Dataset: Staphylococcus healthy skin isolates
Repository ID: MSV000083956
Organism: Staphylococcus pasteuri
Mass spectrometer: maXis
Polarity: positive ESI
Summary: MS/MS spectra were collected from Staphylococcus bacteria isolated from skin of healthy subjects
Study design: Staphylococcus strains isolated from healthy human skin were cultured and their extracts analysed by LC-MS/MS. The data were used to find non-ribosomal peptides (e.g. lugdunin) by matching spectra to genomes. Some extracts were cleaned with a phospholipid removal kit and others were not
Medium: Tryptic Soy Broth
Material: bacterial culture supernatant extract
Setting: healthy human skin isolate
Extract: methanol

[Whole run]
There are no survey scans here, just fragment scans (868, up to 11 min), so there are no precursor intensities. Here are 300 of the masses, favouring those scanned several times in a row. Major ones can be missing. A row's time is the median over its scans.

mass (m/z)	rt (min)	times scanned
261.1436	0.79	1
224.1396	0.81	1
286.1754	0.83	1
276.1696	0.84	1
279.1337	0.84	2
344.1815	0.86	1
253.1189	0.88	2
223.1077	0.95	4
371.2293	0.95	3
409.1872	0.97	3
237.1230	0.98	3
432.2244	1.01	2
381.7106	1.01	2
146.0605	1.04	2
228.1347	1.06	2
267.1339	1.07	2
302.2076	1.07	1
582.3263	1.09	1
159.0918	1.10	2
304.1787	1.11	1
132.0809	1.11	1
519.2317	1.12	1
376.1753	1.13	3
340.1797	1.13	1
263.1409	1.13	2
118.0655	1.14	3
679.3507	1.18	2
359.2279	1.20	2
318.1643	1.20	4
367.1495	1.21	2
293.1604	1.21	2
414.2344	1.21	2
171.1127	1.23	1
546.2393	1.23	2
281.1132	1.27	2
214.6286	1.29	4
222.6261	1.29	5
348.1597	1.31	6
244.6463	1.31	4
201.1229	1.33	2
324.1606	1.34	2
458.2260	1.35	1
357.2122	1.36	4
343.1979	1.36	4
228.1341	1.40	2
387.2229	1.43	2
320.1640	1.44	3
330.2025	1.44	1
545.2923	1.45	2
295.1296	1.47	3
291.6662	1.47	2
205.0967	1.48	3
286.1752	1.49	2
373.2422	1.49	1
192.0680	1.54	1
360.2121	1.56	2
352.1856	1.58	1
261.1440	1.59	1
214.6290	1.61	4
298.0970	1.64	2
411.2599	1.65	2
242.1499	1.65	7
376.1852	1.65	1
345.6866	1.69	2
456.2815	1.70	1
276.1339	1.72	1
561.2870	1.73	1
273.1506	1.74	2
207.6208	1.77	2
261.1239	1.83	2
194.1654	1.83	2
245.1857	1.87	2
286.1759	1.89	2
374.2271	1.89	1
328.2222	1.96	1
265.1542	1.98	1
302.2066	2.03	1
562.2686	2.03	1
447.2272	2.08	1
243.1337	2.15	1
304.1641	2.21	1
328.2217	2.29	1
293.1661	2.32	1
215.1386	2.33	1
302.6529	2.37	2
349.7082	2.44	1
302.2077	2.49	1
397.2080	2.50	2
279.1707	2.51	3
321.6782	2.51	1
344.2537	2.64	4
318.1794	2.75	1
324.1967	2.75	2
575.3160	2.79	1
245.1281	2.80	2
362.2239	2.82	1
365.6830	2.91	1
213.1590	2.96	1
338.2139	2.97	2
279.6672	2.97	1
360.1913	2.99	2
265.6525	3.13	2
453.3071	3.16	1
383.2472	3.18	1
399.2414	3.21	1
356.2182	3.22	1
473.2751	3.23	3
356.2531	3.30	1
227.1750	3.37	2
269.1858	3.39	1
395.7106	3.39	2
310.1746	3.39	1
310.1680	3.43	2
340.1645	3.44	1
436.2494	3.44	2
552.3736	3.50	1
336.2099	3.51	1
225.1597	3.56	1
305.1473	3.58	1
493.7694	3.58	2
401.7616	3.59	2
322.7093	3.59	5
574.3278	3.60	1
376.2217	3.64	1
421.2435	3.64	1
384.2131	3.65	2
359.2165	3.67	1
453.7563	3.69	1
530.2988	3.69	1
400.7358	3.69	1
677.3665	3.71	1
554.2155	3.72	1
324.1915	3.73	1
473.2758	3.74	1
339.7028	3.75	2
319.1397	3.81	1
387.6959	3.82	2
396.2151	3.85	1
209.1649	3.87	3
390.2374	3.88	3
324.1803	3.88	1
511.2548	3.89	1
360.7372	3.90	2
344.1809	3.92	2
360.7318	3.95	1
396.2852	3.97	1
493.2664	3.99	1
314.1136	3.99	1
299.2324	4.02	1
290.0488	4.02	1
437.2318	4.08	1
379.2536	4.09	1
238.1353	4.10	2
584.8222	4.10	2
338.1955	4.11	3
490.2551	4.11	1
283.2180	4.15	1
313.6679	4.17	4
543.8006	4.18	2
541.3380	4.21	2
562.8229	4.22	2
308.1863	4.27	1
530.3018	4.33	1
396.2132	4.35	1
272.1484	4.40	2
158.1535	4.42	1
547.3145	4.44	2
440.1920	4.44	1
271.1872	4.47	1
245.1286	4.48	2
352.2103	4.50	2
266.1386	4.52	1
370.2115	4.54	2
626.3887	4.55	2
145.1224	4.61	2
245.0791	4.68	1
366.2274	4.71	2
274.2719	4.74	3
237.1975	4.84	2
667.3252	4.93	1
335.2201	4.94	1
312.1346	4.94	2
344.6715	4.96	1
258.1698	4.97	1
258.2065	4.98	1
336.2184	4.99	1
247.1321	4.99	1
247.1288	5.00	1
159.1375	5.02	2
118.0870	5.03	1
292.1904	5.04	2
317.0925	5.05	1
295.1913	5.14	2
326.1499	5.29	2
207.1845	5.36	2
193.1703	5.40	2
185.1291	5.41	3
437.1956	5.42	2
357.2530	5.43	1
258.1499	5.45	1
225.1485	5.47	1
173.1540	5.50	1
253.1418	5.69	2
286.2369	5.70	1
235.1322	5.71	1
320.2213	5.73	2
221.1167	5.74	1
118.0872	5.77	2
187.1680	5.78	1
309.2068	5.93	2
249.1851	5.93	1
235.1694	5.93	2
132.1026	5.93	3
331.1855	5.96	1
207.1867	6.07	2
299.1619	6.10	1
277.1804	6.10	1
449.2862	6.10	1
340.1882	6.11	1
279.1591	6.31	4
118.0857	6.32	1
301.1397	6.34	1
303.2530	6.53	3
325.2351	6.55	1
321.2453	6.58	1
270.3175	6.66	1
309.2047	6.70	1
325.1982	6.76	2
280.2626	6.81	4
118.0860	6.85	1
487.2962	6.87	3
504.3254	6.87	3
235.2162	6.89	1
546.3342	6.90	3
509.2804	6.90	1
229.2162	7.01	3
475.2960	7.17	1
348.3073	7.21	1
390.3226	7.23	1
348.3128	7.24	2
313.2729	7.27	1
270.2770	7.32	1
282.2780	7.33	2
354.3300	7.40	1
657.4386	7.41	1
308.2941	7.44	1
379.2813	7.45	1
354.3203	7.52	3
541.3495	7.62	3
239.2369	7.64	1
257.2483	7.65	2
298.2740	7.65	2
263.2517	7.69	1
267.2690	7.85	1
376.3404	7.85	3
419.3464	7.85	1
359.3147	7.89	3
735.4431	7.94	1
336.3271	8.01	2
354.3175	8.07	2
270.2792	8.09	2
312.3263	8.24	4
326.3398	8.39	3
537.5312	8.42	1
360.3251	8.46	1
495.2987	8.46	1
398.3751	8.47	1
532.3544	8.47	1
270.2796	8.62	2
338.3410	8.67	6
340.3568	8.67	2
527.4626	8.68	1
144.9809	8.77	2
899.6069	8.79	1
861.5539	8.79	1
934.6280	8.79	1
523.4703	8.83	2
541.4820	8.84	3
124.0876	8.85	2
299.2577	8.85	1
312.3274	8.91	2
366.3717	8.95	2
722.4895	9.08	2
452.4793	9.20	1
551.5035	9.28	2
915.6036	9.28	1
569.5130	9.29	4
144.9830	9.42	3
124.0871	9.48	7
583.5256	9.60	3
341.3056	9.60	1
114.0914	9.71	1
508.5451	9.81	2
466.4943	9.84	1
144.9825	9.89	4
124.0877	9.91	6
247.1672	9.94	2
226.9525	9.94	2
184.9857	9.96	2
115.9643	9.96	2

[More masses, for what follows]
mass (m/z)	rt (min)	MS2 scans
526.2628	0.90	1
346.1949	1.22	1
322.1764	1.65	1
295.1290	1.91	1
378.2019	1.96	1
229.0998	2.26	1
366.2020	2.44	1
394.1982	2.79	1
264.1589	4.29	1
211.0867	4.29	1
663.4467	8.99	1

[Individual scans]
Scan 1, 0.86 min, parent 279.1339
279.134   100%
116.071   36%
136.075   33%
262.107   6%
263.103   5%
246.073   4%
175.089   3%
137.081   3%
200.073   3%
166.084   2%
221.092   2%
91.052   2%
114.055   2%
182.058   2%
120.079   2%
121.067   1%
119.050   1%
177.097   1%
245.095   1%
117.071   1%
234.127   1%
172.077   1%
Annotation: C14H18N2O4, [M+H]+: tyrosyl-proline or an isomer (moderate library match). NC(Cc1ccc(O)cc1)C(=O)N1CCCC1C(=O)O

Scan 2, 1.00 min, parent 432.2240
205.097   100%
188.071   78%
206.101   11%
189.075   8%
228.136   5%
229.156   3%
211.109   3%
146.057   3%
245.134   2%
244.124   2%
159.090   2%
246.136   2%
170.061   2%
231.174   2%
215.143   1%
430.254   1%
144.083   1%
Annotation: [M+H]+ of C21H29N5O5; a weak lead is CC(C)CC(NC(=O)C(N)CC(N)=O)C(=O)NC(Cc1c[nH]c2ccccc12)C(=O)O or something close to it.
Ranked candidates for C21H29N5O5 [M+H]+: CC(C)CC(NC(=O)C(N)CC(N)=O)C(=O)NC(Cc1c[nH]c2ccccc12)C(=O)O (0.23); CCC(C)C(NC(=O)C(N)CC(N)=O)C(=O)NC(Cc1c[nH]c2ccccc12)C(=O)O (0.07); not listed (0.70)

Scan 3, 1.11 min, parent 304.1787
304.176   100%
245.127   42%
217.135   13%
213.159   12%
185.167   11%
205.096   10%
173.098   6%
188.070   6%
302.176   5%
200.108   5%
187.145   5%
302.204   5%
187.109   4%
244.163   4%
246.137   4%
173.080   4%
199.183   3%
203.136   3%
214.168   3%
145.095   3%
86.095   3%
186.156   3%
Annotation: [M+H]+ of C15H21N5O2; a weak lead is N=C(N)NCCCC1NC(=O)C(Cc2ccccc2)NC1=O or something close to it.

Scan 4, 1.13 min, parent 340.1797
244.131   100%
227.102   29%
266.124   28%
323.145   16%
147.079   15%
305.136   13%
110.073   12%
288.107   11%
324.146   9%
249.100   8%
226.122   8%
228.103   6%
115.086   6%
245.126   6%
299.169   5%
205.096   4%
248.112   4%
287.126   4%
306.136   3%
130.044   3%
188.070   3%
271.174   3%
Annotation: [M+H]+ of C18H21N5O2; a weak lead is Alogliptin, Cn1c(=O)cc(N2CCCC(N)C2)n(Cc2ccccc2C#N)c1=O or something close to it. A better scan would help confirm this.
Ranked candidates for C18H21N5O2 [M+H]+: Alogliptin, Cn1c(=O)cc(N2CCCC(N)C2)n(Cc2ccccc2C#N)c1=O (0.31); not listed (0.69)

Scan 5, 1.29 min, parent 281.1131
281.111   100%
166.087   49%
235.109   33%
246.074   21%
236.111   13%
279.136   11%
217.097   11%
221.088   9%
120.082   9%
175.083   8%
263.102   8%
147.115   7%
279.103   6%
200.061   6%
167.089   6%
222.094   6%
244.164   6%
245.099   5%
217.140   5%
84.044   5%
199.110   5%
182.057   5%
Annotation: [M+H]+ of C13H16N2O5; a weak lead is Asp-Phe, NC(CC(=O)O)C(=O)NC(Cc1ccccc1)C(=O)O or something close to it. Likely class: Carboxylic acids and derivatives.

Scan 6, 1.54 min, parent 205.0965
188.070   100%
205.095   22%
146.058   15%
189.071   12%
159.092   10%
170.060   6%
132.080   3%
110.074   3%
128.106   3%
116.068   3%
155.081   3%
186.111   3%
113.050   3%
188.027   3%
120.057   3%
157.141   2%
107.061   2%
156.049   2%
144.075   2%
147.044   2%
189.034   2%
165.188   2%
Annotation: Level 3: C11H12N2O2 | [M+H]+ | Tryptophan or isomer | NC(Cc1c[nH]c2ccccc12)C(=O)O Could also be O=C(O)CNCc1c[nH]c2ccccc12.

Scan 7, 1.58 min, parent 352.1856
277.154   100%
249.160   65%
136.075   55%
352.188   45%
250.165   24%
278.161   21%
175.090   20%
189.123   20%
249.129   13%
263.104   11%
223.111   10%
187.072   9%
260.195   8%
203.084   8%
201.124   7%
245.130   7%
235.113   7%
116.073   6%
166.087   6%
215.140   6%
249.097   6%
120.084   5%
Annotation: [M+H]+ of C17H25N3O5; a weak lead is Tyr-Leu-Gly, CC(C)CC(NC(=O)C(N)Cc1ccc(O)cc1)C(=O)NCC(=O)O or something close to it.
Ranked candidates for C17H25N3O5 [M+H]+: Tyr-Leu-Gly, CC(C)CC(NC(=O)C(N)Cc1ccc(O)cc1)C(=O)NCC(=O)O (0.14); Tyr-Ile-Gly, CCC(C)C(NC(=O)C(N)Cc1ccc(O)cc1)C(=O)NCC(=O)O (0.05); not listed (0.81)

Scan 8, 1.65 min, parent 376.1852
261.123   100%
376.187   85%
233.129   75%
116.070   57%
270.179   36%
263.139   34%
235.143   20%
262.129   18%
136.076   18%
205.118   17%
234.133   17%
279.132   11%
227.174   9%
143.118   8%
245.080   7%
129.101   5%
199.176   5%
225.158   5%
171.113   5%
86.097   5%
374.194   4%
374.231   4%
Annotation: [M+H]+ of C19H25N3O5; a weak lead is Pro-Tyr-Pro, O=C(NC(Cc1ccc(O)cc1)C(=O)N1CCCC1C(=O)O)C1CCCN1 or something close to it.

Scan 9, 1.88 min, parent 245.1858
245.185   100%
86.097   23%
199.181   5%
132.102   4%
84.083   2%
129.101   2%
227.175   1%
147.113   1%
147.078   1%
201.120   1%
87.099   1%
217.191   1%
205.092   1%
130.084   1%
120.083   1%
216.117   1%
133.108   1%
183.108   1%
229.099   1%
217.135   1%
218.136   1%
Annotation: Tentative: Leucylleucine (C12H24N2O3, [M+H]+), CC(C)CC(N)C(=O)NC(CC(C)C)C(=O)O, or a close isomer.

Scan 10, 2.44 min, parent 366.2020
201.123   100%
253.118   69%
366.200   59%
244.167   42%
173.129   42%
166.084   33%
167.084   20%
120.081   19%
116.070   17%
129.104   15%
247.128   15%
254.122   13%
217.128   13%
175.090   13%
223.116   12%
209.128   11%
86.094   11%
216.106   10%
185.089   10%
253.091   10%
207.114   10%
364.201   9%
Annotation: [M+H]+ of C18H27N3O5; a weak lead is Leu-Ser-Phe, CC(C)CC(N)C(=O)NC(CO)C(=O)NC(Cc1ccccc1)C(=O)O or something close to it. A better scan would help confirm this.
Ranked candidates for C18H27N3O5 [M+H]+: Leu-Ser-Phe, CC(C)CC(N)C(=O)NC(CO)C(=O)NC(Cc1ccccc1)C(=O)O (0.29); Ile-Ser-Phe, CCC(C)C(N)C(=O)NC(CO)C(=O)NC(Cc1ccccc1)C(=O)O (0.09); not listed (0.62)

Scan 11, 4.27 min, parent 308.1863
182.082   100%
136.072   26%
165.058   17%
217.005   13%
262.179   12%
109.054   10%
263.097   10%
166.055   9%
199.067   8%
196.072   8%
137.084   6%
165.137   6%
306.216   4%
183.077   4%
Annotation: Tentatively Tyr-C8:0, CCCCCCCC(=O)NC(Cc1ccc(O)cc1)C(=O)O (C17H25NO4, [M+H]+).
Ranked candidates for C17H25NO4 [M+H]+: Tyr-C8:0, CCCCCCCC(=O)NC(Cc1ccc(O)cc1)C(=O)O (0.55); not listed (0.45)

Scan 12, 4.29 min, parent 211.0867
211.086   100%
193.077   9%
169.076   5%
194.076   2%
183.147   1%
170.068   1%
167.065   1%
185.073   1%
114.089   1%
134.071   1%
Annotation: Tentatively 1-acetyl beta carboline, CC(=O)c1nccc2c1[nH]c1ccccc12 (C13H10N2O, [M+H]+).
Ranked candidates for C13H10N2O [M+H]+: 1-acetyl beta carboline, CC(=O)c1nccc2c1[nH]c1ccccc12 (0.56); not listed (0.44)

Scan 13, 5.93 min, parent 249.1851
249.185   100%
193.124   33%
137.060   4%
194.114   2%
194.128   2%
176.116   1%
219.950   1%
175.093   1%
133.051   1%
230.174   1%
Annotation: [M+H]+ of C16H24O2, probably 3',5'-Bis(tert-butyl)-4'-hydroxyacetophenone, CC(=O)c1cc(C(C)(C)C)c(O)c(C(C)(C)C)c1.
Ranked candidates for C16H24O2 [M+H]+: 3',5'-Bis(tert-butyl)-4'-hydroxyacetophenone, CC(=O)c1cc(C(C)(C)C)c(O)c(C(C)(C)C)c1 (0.85); 1-(3,5-dibutyl-4-hydroxyphenyl)ethanone, CCCCc1cc(C(C)=O)cc(CCCC)c1O (0.04); not listed (0.11)

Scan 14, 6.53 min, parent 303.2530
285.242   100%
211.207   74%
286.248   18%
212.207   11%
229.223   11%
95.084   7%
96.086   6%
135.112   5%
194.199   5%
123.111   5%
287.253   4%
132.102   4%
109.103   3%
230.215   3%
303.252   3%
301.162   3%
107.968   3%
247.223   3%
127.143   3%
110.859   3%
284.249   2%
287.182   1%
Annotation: Tentatively the lipid MG 14:0 (C17H34O4, [M+H]+). A better scan would help confirm this.

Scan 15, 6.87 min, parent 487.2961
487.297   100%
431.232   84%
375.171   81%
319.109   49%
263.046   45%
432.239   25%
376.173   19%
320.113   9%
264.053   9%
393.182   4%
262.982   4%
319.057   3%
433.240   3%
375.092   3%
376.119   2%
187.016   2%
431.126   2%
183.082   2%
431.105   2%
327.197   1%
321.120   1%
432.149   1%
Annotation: Tentatively CC(C)(C)c1cc2c(c(C(C)(C)C)c1)OP(=O)(O)Oc1c(cc(C(C)(C)C)cc1C(C)(C)C)C2 (C29H43O4P, [M+H]+). Likely class: Organic phosphoric acids and derivatives.
Ranked candidates for C29H43O4P [M+H]+: CC(C)(C)c1cc2c(c(C(C)(C)C)c1)OP(=O)(O)Oc1c(cc(C(C)(C)C)cc1C(C)(C)C)C2 (0.56); COP1(=O)Oc2c(cc(C(C)(C)C)cc2C(C)(C)C)-c2cc(C(C)(C)C)cc(C(C)(C)C)c2O1 (0.03); CC(C)(C)c1cc(C(C)(C)C)c2cc1Cc1cc(c(C(C)(C)C)cc1C(C)(C)C)OP(=O)(O)O2 (0.03); not listed (0.38)

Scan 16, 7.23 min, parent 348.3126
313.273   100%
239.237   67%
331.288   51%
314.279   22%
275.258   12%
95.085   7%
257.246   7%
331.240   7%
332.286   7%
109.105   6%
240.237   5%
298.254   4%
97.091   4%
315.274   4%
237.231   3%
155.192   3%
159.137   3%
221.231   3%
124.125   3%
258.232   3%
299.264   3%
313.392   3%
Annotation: Tentatively the lipid MG 16:0 (C19H38O4, [M+NH4]+).

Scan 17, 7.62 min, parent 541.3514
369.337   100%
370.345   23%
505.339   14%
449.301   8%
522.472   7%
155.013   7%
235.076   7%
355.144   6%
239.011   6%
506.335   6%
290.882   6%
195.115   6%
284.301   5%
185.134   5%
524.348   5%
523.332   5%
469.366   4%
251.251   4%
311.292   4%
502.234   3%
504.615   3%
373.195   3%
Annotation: Probably LPG 20:0, C26H53O9P, as [M+H]+.

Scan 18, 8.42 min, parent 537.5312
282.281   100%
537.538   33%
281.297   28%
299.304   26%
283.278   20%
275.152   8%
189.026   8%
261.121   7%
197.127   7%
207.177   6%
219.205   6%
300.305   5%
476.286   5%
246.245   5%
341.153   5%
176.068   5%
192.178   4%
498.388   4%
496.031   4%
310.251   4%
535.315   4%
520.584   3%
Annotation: [M+H]+ of C34H68N2O2; a weak lead is N-[2-(hexadecanoylamino)ethyl]hexadecanamide, CCCCCCCCCCCCCCCC(=O)NCCNC(=O)CCCCCCCCCCCCCCC or something close to it.

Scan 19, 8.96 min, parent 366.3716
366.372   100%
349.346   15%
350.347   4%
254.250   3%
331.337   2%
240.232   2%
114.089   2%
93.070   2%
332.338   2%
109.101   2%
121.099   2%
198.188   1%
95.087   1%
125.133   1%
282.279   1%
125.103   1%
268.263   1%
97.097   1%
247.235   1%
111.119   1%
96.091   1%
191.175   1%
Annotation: Tentatively the lipid FA 24:1 amide (C24H47NO, [M+H]+).

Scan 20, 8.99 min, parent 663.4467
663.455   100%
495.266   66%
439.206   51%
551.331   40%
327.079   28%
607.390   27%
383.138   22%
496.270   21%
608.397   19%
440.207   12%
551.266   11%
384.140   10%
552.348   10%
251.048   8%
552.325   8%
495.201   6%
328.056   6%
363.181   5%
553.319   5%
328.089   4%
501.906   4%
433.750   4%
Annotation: [M+H]+ of C42H63O4P, probably Tris(2,4-di-tert-butylphenyl)phosphate, CC(C)(C)c1ccc(OP(=O)(Oc2ccc(C(C)(C)C)cc2C(C)(C)C)Oc2ccc(C(C)(C)C)cc2C(C)(C)C)c(C(C)(C)C)c1.
Ranked candidates for C42H63O4P [M+H]+: Tris(2,4-di-tert-butylphenyl)phosphate, CC(C)(C)c1ccc(OP(=O)(Oc2ccc(C(C)(C)C)cc2C(C)(C)C)Oc2ccc(C(C)(C)C)cc2C(C)(C)C)c(C(C)(C)C)c1 (0.79); not listed (0.21)

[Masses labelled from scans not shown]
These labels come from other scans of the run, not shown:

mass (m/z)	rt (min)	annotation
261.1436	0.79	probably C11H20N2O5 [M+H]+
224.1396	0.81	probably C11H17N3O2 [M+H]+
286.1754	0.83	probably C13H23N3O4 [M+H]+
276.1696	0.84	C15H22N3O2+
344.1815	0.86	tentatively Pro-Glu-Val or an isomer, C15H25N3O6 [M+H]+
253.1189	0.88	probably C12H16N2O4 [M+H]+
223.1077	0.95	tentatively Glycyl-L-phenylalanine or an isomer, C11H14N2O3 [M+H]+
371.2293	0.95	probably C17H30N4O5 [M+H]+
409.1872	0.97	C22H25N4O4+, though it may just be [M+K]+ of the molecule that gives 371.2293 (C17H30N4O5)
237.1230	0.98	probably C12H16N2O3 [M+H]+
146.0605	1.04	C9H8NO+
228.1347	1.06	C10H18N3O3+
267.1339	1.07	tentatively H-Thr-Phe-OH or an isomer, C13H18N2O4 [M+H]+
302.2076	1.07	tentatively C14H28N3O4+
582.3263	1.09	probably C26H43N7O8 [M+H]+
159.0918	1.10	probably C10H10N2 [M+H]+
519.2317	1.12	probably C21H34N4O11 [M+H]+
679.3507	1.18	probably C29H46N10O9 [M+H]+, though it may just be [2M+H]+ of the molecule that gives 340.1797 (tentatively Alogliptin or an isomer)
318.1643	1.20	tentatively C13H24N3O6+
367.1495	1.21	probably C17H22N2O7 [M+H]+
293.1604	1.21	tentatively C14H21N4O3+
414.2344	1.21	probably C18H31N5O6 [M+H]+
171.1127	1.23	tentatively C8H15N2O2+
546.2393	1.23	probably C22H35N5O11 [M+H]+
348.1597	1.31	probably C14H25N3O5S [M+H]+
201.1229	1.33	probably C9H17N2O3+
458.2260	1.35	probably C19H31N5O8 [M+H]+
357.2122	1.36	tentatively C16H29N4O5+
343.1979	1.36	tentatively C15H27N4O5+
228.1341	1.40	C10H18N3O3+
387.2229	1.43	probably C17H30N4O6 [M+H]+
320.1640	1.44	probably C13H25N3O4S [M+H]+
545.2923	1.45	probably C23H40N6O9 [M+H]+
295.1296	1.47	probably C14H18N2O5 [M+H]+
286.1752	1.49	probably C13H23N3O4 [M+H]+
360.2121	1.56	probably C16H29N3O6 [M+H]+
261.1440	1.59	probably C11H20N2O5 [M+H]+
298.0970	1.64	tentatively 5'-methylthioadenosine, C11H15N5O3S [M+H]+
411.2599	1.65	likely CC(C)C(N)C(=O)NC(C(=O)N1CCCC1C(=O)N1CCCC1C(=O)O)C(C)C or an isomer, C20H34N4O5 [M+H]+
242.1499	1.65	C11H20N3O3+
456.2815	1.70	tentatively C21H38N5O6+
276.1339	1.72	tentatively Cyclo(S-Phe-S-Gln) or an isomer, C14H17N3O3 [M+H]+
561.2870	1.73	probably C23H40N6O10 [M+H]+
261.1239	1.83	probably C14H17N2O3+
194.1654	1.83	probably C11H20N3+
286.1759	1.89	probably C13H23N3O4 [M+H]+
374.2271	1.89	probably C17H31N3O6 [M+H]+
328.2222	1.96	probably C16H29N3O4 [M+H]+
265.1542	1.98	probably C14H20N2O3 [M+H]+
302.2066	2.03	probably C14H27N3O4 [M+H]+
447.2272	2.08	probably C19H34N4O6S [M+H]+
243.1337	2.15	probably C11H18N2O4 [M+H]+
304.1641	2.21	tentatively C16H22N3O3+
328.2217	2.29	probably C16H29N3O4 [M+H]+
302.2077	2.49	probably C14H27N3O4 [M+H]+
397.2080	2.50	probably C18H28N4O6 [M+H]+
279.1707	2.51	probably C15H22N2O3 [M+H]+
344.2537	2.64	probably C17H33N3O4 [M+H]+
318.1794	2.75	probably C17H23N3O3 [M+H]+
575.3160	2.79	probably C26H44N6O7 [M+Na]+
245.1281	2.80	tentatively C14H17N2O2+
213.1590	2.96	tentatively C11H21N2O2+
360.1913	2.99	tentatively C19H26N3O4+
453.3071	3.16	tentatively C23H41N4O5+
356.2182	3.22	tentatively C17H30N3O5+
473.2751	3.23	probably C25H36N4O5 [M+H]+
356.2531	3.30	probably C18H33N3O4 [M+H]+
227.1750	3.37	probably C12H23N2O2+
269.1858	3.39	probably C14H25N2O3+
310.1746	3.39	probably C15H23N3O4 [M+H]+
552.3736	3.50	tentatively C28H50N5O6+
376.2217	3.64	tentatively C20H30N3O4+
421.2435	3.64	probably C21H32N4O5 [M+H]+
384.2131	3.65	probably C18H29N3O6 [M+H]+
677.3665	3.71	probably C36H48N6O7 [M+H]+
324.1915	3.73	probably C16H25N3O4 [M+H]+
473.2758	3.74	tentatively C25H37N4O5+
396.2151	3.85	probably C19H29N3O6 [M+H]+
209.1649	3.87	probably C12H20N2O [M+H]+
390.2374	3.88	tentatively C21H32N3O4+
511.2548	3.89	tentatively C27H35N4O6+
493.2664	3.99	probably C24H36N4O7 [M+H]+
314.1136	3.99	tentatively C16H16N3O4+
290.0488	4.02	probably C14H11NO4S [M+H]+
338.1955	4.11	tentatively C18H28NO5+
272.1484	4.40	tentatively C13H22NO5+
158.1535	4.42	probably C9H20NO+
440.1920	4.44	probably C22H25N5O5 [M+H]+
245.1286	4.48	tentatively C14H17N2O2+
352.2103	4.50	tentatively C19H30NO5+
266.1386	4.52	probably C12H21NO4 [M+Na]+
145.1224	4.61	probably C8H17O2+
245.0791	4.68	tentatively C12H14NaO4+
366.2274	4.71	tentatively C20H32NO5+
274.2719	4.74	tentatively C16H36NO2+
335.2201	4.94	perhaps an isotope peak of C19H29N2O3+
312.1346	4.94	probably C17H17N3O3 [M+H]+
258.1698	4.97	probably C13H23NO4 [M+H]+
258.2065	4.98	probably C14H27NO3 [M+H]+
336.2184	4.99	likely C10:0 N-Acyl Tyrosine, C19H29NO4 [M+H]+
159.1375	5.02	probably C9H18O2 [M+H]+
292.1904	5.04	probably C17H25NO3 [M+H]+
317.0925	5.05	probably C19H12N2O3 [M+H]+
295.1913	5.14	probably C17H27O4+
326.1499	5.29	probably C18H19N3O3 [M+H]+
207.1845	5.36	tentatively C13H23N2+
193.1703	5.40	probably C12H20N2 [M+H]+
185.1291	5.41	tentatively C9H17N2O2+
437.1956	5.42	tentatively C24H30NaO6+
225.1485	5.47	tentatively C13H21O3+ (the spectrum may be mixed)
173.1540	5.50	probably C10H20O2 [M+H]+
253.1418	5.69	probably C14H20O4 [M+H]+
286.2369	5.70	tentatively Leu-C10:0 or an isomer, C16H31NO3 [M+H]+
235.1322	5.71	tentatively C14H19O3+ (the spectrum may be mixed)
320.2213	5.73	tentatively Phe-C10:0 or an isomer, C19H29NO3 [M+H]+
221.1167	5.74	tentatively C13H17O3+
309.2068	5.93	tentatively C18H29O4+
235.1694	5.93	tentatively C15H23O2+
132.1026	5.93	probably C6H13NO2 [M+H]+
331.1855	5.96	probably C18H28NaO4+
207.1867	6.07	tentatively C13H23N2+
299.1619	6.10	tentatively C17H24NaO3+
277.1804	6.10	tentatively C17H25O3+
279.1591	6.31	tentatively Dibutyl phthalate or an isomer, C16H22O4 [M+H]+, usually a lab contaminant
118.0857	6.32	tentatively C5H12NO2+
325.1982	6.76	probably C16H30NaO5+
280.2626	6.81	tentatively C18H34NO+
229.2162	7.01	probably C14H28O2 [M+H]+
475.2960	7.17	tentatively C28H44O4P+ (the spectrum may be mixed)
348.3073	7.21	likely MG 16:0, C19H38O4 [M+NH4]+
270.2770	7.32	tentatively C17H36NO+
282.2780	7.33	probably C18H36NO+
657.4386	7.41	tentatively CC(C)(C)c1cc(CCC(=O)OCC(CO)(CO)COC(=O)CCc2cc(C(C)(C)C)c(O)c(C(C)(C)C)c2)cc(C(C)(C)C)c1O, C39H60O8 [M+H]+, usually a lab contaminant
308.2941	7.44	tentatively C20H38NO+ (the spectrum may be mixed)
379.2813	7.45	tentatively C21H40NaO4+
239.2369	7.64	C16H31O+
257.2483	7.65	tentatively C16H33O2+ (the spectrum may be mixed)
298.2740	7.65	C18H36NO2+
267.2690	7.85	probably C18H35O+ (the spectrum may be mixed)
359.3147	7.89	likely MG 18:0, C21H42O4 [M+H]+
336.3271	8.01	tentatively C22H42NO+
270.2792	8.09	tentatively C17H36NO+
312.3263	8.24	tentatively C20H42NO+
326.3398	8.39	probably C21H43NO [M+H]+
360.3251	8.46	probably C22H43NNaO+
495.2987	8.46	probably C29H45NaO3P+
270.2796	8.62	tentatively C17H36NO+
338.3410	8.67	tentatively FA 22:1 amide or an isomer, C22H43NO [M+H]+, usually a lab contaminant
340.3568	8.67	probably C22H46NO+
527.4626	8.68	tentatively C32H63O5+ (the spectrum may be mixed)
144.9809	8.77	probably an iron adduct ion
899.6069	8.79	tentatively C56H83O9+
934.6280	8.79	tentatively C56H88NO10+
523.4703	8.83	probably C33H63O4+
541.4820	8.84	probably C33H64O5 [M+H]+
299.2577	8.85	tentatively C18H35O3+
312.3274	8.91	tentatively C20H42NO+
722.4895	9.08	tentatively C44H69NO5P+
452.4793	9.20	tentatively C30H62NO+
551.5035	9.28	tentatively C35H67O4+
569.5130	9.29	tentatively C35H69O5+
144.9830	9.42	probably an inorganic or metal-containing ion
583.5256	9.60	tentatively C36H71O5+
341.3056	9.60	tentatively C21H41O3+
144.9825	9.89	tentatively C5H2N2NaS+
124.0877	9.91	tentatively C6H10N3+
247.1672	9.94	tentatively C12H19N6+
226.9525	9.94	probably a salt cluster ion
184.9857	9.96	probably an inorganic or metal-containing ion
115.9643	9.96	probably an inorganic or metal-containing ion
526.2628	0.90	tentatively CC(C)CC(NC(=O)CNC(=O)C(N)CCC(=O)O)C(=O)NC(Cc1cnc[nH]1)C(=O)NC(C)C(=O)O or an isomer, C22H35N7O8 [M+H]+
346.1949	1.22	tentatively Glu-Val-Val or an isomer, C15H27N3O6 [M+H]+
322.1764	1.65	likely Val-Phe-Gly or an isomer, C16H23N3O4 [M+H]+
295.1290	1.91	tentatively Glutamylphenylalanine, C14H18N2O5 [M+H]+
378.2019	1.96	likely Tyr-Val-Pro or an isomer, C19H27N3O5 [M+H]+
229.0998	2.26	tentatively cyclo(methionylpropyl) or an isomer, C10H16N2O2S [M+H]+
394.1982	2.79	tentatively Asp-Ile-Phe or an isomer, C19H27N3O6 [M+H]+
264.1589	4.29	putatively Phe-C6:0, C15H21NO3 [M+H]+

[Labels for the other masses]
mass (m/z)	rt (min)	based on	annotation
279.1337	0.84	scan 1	tentatively tyrosyl-proline or an isomer, C14H18N2O4 [M+H]+
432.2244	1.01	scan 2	tentatively CC(C)CC(NC(=O)C(N)CC(N)=O)C(=O)NC(Cc1c[nH]c2ccccc12)C(=O)O or an isomer, C21H29N5O5 [M+H]+
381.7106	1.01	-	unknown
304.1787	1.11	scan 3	tentatively N=C(N)NCCCC1NC(=O)C(Cc2ccccc2)NC1=O or an isomer, C15H21N5O2 [M+H]+
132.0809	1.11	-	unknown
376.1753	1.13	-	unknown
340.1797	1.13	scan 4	tentatively Alogliptin or an isomer, C18H21N5O2 [M+H]+
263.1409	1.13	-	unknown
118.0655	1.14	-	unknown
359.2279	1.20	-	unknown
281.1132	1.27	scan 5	tentatively Asp-Phe or an isomer, C13H16N2O5 [M+H]+
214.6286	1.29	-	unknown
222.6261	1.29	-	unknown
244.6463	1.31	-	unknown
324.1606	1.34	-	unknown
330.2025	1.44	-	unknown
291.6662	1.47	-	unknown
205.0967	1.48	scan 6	tentatively Tryptophan or an isomer, C11H12N2O2 [M+H]+
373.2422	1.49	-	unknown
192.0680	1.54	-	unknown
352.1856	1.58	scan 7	tentatively Tyr-Leu-Gly or an isomer, C17H25N3O5 [M+H]+
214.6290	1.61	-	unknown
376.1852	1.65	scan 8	tentatively Pro-Tyr-Pro or an isomer, C19H25N3O5 [M+H]+
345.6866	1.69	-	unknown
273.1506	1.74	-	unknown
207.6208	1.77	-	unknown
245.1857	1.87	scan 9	tentatively Leucylleucine or an isomer, C12H24N2O3 [M+H]+
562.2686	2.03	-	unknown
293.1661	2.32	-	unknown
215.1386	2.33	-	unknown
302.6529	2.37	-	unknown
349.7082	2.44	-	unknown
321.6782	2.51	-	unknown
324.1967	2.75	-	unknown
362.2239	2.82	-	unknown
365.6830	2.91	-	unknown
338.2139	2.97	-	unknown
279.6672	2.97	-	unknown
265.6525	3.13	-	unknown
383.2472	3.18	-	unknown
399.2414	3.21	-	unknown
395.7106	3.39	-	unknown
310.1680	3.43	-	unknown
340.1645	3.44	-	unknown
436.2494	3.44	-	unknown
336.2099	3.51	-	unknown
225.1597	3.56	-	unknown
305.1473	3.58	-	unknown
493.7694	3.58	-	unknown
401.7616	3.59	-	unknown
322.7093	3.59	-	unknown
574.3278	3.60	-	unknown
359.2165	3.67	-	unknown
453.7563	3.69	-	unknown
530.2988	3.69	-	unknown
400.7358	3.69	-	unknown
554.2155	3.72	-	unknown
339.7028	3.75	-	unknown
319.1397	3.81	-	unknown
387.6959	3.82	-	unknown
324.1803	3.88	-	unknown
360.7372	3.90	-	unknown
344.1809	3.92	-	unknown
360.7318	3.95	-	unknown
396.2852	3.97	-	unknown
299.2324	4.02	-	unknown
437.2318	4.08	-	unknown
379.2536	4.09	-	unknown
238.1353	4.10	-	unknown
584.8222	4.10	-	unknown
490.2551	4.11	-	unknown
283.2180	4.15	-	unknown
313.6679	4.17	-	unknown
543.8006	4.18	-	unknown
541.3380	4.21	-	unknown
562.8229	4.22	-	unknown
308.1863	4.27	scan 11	tentatively Tyr-C8:0, C17H25NO4 [M+H]+
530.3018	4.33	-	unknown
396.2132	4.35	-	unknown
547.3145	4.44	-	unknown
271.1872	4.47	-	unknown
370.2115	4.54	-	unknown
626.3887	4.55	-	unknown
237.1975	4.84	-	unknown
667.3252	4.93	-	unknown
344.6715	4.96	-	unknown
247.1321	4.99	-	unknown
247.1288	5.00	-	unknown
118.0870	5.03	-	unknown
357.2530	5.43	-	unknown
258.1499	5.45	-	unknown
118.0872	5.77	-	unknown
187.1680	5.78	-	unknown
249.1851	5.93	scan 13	likely 3',5'-Bis(tert-butyl)-4'-hydroxyacetophenone, C16H24O2 [M+H]+, usually a lab contaminant
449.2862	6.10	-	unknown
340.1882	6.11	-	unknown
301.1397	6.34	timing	probably [M+Na]+ of the molecule that gives 279.1591 (tentatively Dibutyl phthalate or an isomer), usually a lab contaminant
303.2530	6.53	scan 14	tentatively MG 14:0, C17H34O4 [M+H]+
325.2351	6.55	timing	probably [M+Na]+ of the molecule that gives 303.2530 (tentatively MG 14:0)
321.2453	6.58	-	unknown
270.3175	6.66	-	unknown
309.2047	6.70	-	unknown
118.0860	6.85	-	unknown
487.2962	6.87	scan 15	tentatively CC(C)(C)c1cc2c(c(C(C)(C)C)c1)OP(=O)(O)Oc1c(cc(C(C)(C)C)cc1C(C)(C)C)C2, C29H43O4P [M+H]+, usually a lab contaminant
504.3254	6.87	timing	probably [M+NH4]+ of the molecule that gives 487.2962 (C29H43O4P), usually a lab contaminant
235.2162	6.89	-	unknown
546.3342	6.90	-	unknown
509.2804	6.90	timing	probably [M+Na]+ of the molecule that gives 487.2962 (C29H43O4P), usually a lab contaminant
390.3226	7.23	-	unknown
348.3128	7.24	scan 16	tentatively MG 16:0, C19H38O4 [M+NH4]+
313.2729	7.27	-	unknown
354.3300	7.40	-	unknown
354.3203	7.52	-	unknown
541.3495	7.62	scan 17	likely LPG 20:0, C26H53O9P [M+H]+
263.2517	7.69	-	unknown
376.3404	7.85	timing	probably [M+NH4]+ of the molecule that gives 359.3147 (likely MG 18:0)
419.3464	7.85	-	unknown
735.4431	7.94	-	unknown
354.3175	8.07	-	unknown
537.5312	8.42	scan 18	tentatively N-[2-(hexadecanoylamino)ethyl]hexadecanamide or an isomer, C34H68N2O2 [M+H]+, usually a lab contaminant
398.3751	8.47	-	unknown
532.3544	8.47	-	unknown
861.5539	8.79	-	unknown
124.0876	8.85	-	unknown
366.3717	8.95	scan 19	tentatively FA 24:1 amide, C24H47NO [M+H]+, usually a lab contaminant
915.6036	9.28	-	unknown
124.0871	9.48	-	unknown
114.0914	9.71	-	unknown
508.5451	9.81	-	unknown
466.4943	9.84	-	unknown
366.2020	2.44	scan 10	tentatively Leu-Ser-Phe or an isomer, C18H27N3O5 [M+H]+
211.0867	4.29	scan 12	tentatively 1-acetyl beta carboline, C13H10N2O [M+H]+
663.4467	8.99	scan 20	likely Tris(2,4-di-tert-butylphenyl)phosphate, C42H63O4P [M+H]+, usually a lab contaminant

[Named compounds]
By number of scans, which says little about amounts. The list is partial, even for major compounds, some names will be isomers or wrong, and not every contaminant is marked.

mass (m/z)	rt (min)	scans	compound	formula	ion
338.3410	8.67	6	tentatively FA 22:1 amide or an isomer, usually a lab contaminant	C22H43NO	[M+H]+
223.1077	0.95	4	tentatively Glycyl-L-phenylalanine or an isomer	C11H14N2O3	[M+H]+
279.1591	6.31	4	tentatively Dibutyl phthalate or an isomer, usually a lab contaminant	C16H22O4	[M+H]+
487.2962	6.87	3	tentatively CC(C)(C)c1cc2c(c(C(C)(C)C)c1)OP(=O)(O)Oc1c(cc(C(C)(C)C)cc1C(C)(C)C)C2, usually a lab contaminant	C29H43O4P	[M+H]+
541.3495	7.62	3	likely LPG 20:0	C26H53O9P	[M+H]+
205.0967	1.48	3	tentatively Tryptophan or an isomer	C11H12N2O2	[M+H]+
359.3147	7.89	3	likely MG 18:0	C21H42O4	[M+H]+
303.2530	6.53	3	tentatively MG 14:0	C17H34O4	[M+H]+
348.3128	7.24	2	tentatively MG 16:0	C19H38O4	[M+NH4]+
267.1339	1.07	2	tentatively H-Thr-Phe-OH or an isomer	C13H18N2O4	[M+H]+
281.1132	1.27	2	tentatively Asp-Phe or an isomer	C13H16N2O5	[M+H]+
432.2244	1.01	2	tentatively CC(C)CC(NC(=O)C(N)CC(N)=O)C(=O)NC(Cc1c[nH]c2ccccc12)C(=O)O or an isomer	C21H29N5O5	[M+H]+
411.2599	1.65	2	likely CC(C)C(N)C(=O)NC(C(=O)N1CCCC1C(=O)N1CCCC1C(=O)O)C(C)C or an isomer	C20H34N4O5	[M+H]+
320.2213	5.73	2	tentatively Phe-C10:0 or an isomer	C19H29NO3	[M+H]+
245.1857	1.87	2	tentatively Leucylleucine or an isomer	C12H24N2O3	[M+H]+
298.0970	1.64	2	tentatively 5'-methylthioadenosine	C11H15N5O3S	[M+H]+
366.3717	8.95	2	tentatively FA 24:1 amide, usually a lab contaminant	C24H47NO	[M+H]+
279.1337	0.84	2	tentatively tyrosyl-proline or an isomer	C14H18N2O4	[M+H]+
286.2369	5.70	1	tentatively Leu-C10:0 or an isomer	C16H31NO3	[M+H]+
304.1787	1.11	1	tentatively N=C(N)NCCCC1NC(=O)C(Cc2ccccc2)NC1=O or an isomer	C15H21N5O2	[M+H]+
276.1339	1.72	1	tentatively Cyclo(S-Phe-S-Gln) or an isomer	C14H17N3O3	[M+H]+
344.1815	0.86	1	tentatively Pro-Glu-Val or an isomer	C15H25N3O6	[M+H]+
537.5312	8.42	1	tentatively N-[2-(hexadecanoylamino)ethyl]hexadecanamide or an isomer, usually a lab contaminant	C34H68N2O2	[M+H]+
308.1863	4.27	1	tentatively Tyr-C8:0	C17H25NO4	[M+H]+
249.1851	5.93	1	likely 3',5'-Bis(tert-butyl)-4'-hydroxyacetophenone, usually a lab contaminant	C16H24O2	[M+H]+
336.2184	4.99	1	likely C10:0 N-Acyl Tyrosine	C19H29NO4	[M+H]+
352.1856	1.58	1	tentatively Tyr-Leu-Gly or an isomer	C17H25N3O5	[M+H]+
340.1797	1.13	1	tentatively Alogliptin or an isomer	C18H21N5O2	[M+H]+
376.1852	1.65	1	tentatively Pro-Tyr-Pro or an isomer	C19H25N3O5	[M+H]+
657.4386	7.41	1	tentatively CC(C)(C)c1cc(CCC(=O)OCC(CO)(CO)COC(=O)CCc2cc(C(C)(C)C)c(O)c(C(C)(C)C)c2)cc(C(C)(C)C)c1O, usually a lab contaminant	C39H60O8	[M+H]+
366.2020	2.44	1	tentatively Leu-Ser-Phe or an isomer	C18H27N3O5	[M+H]+
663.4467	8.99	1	likely Tris(2,4-di-tert-butylphenyl)phosphate, usually a lab contaminant	C42H63O4P	[M+H]+
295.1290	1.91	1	tentatively Glutamylphenylalanine	C14H18N2O5	[M+H]+
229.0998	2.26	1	tentatively cyclo(methionylpropyl) or an isomer	C10H16N2O2S	[M+H]+
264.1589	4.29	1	putatively Phe-C6:0	C15H21NO3	[M+H]+
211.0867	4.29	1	tentatively 1-acetyl beta carboline	C13H10N2O	[M+H]+
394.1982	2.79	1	tentatively Asp-Ile-Phe or an isomer	C19H27N3O6	[M+H]+
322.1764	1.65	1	likely Val-Phe-Gly or an isomer	C16H23N3O4	[M+H]+
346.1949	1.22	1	tentatively Glu-Val-Val or an isomer	C15H27N3O6	[M+H]+
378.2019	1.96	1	likely Tyr-Val-Pro or an isomer	C19H27N3O5	[M+H]+
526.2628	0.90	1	tentatively CC(C)CC(NC(=O)CNC(=O)C(N)CCC(=O)O)C(=O)NC(Cc1cnc[nH]1)C(=O)NC(C)C(=O)O or an isomer	C22H35N7O8	[M+H]+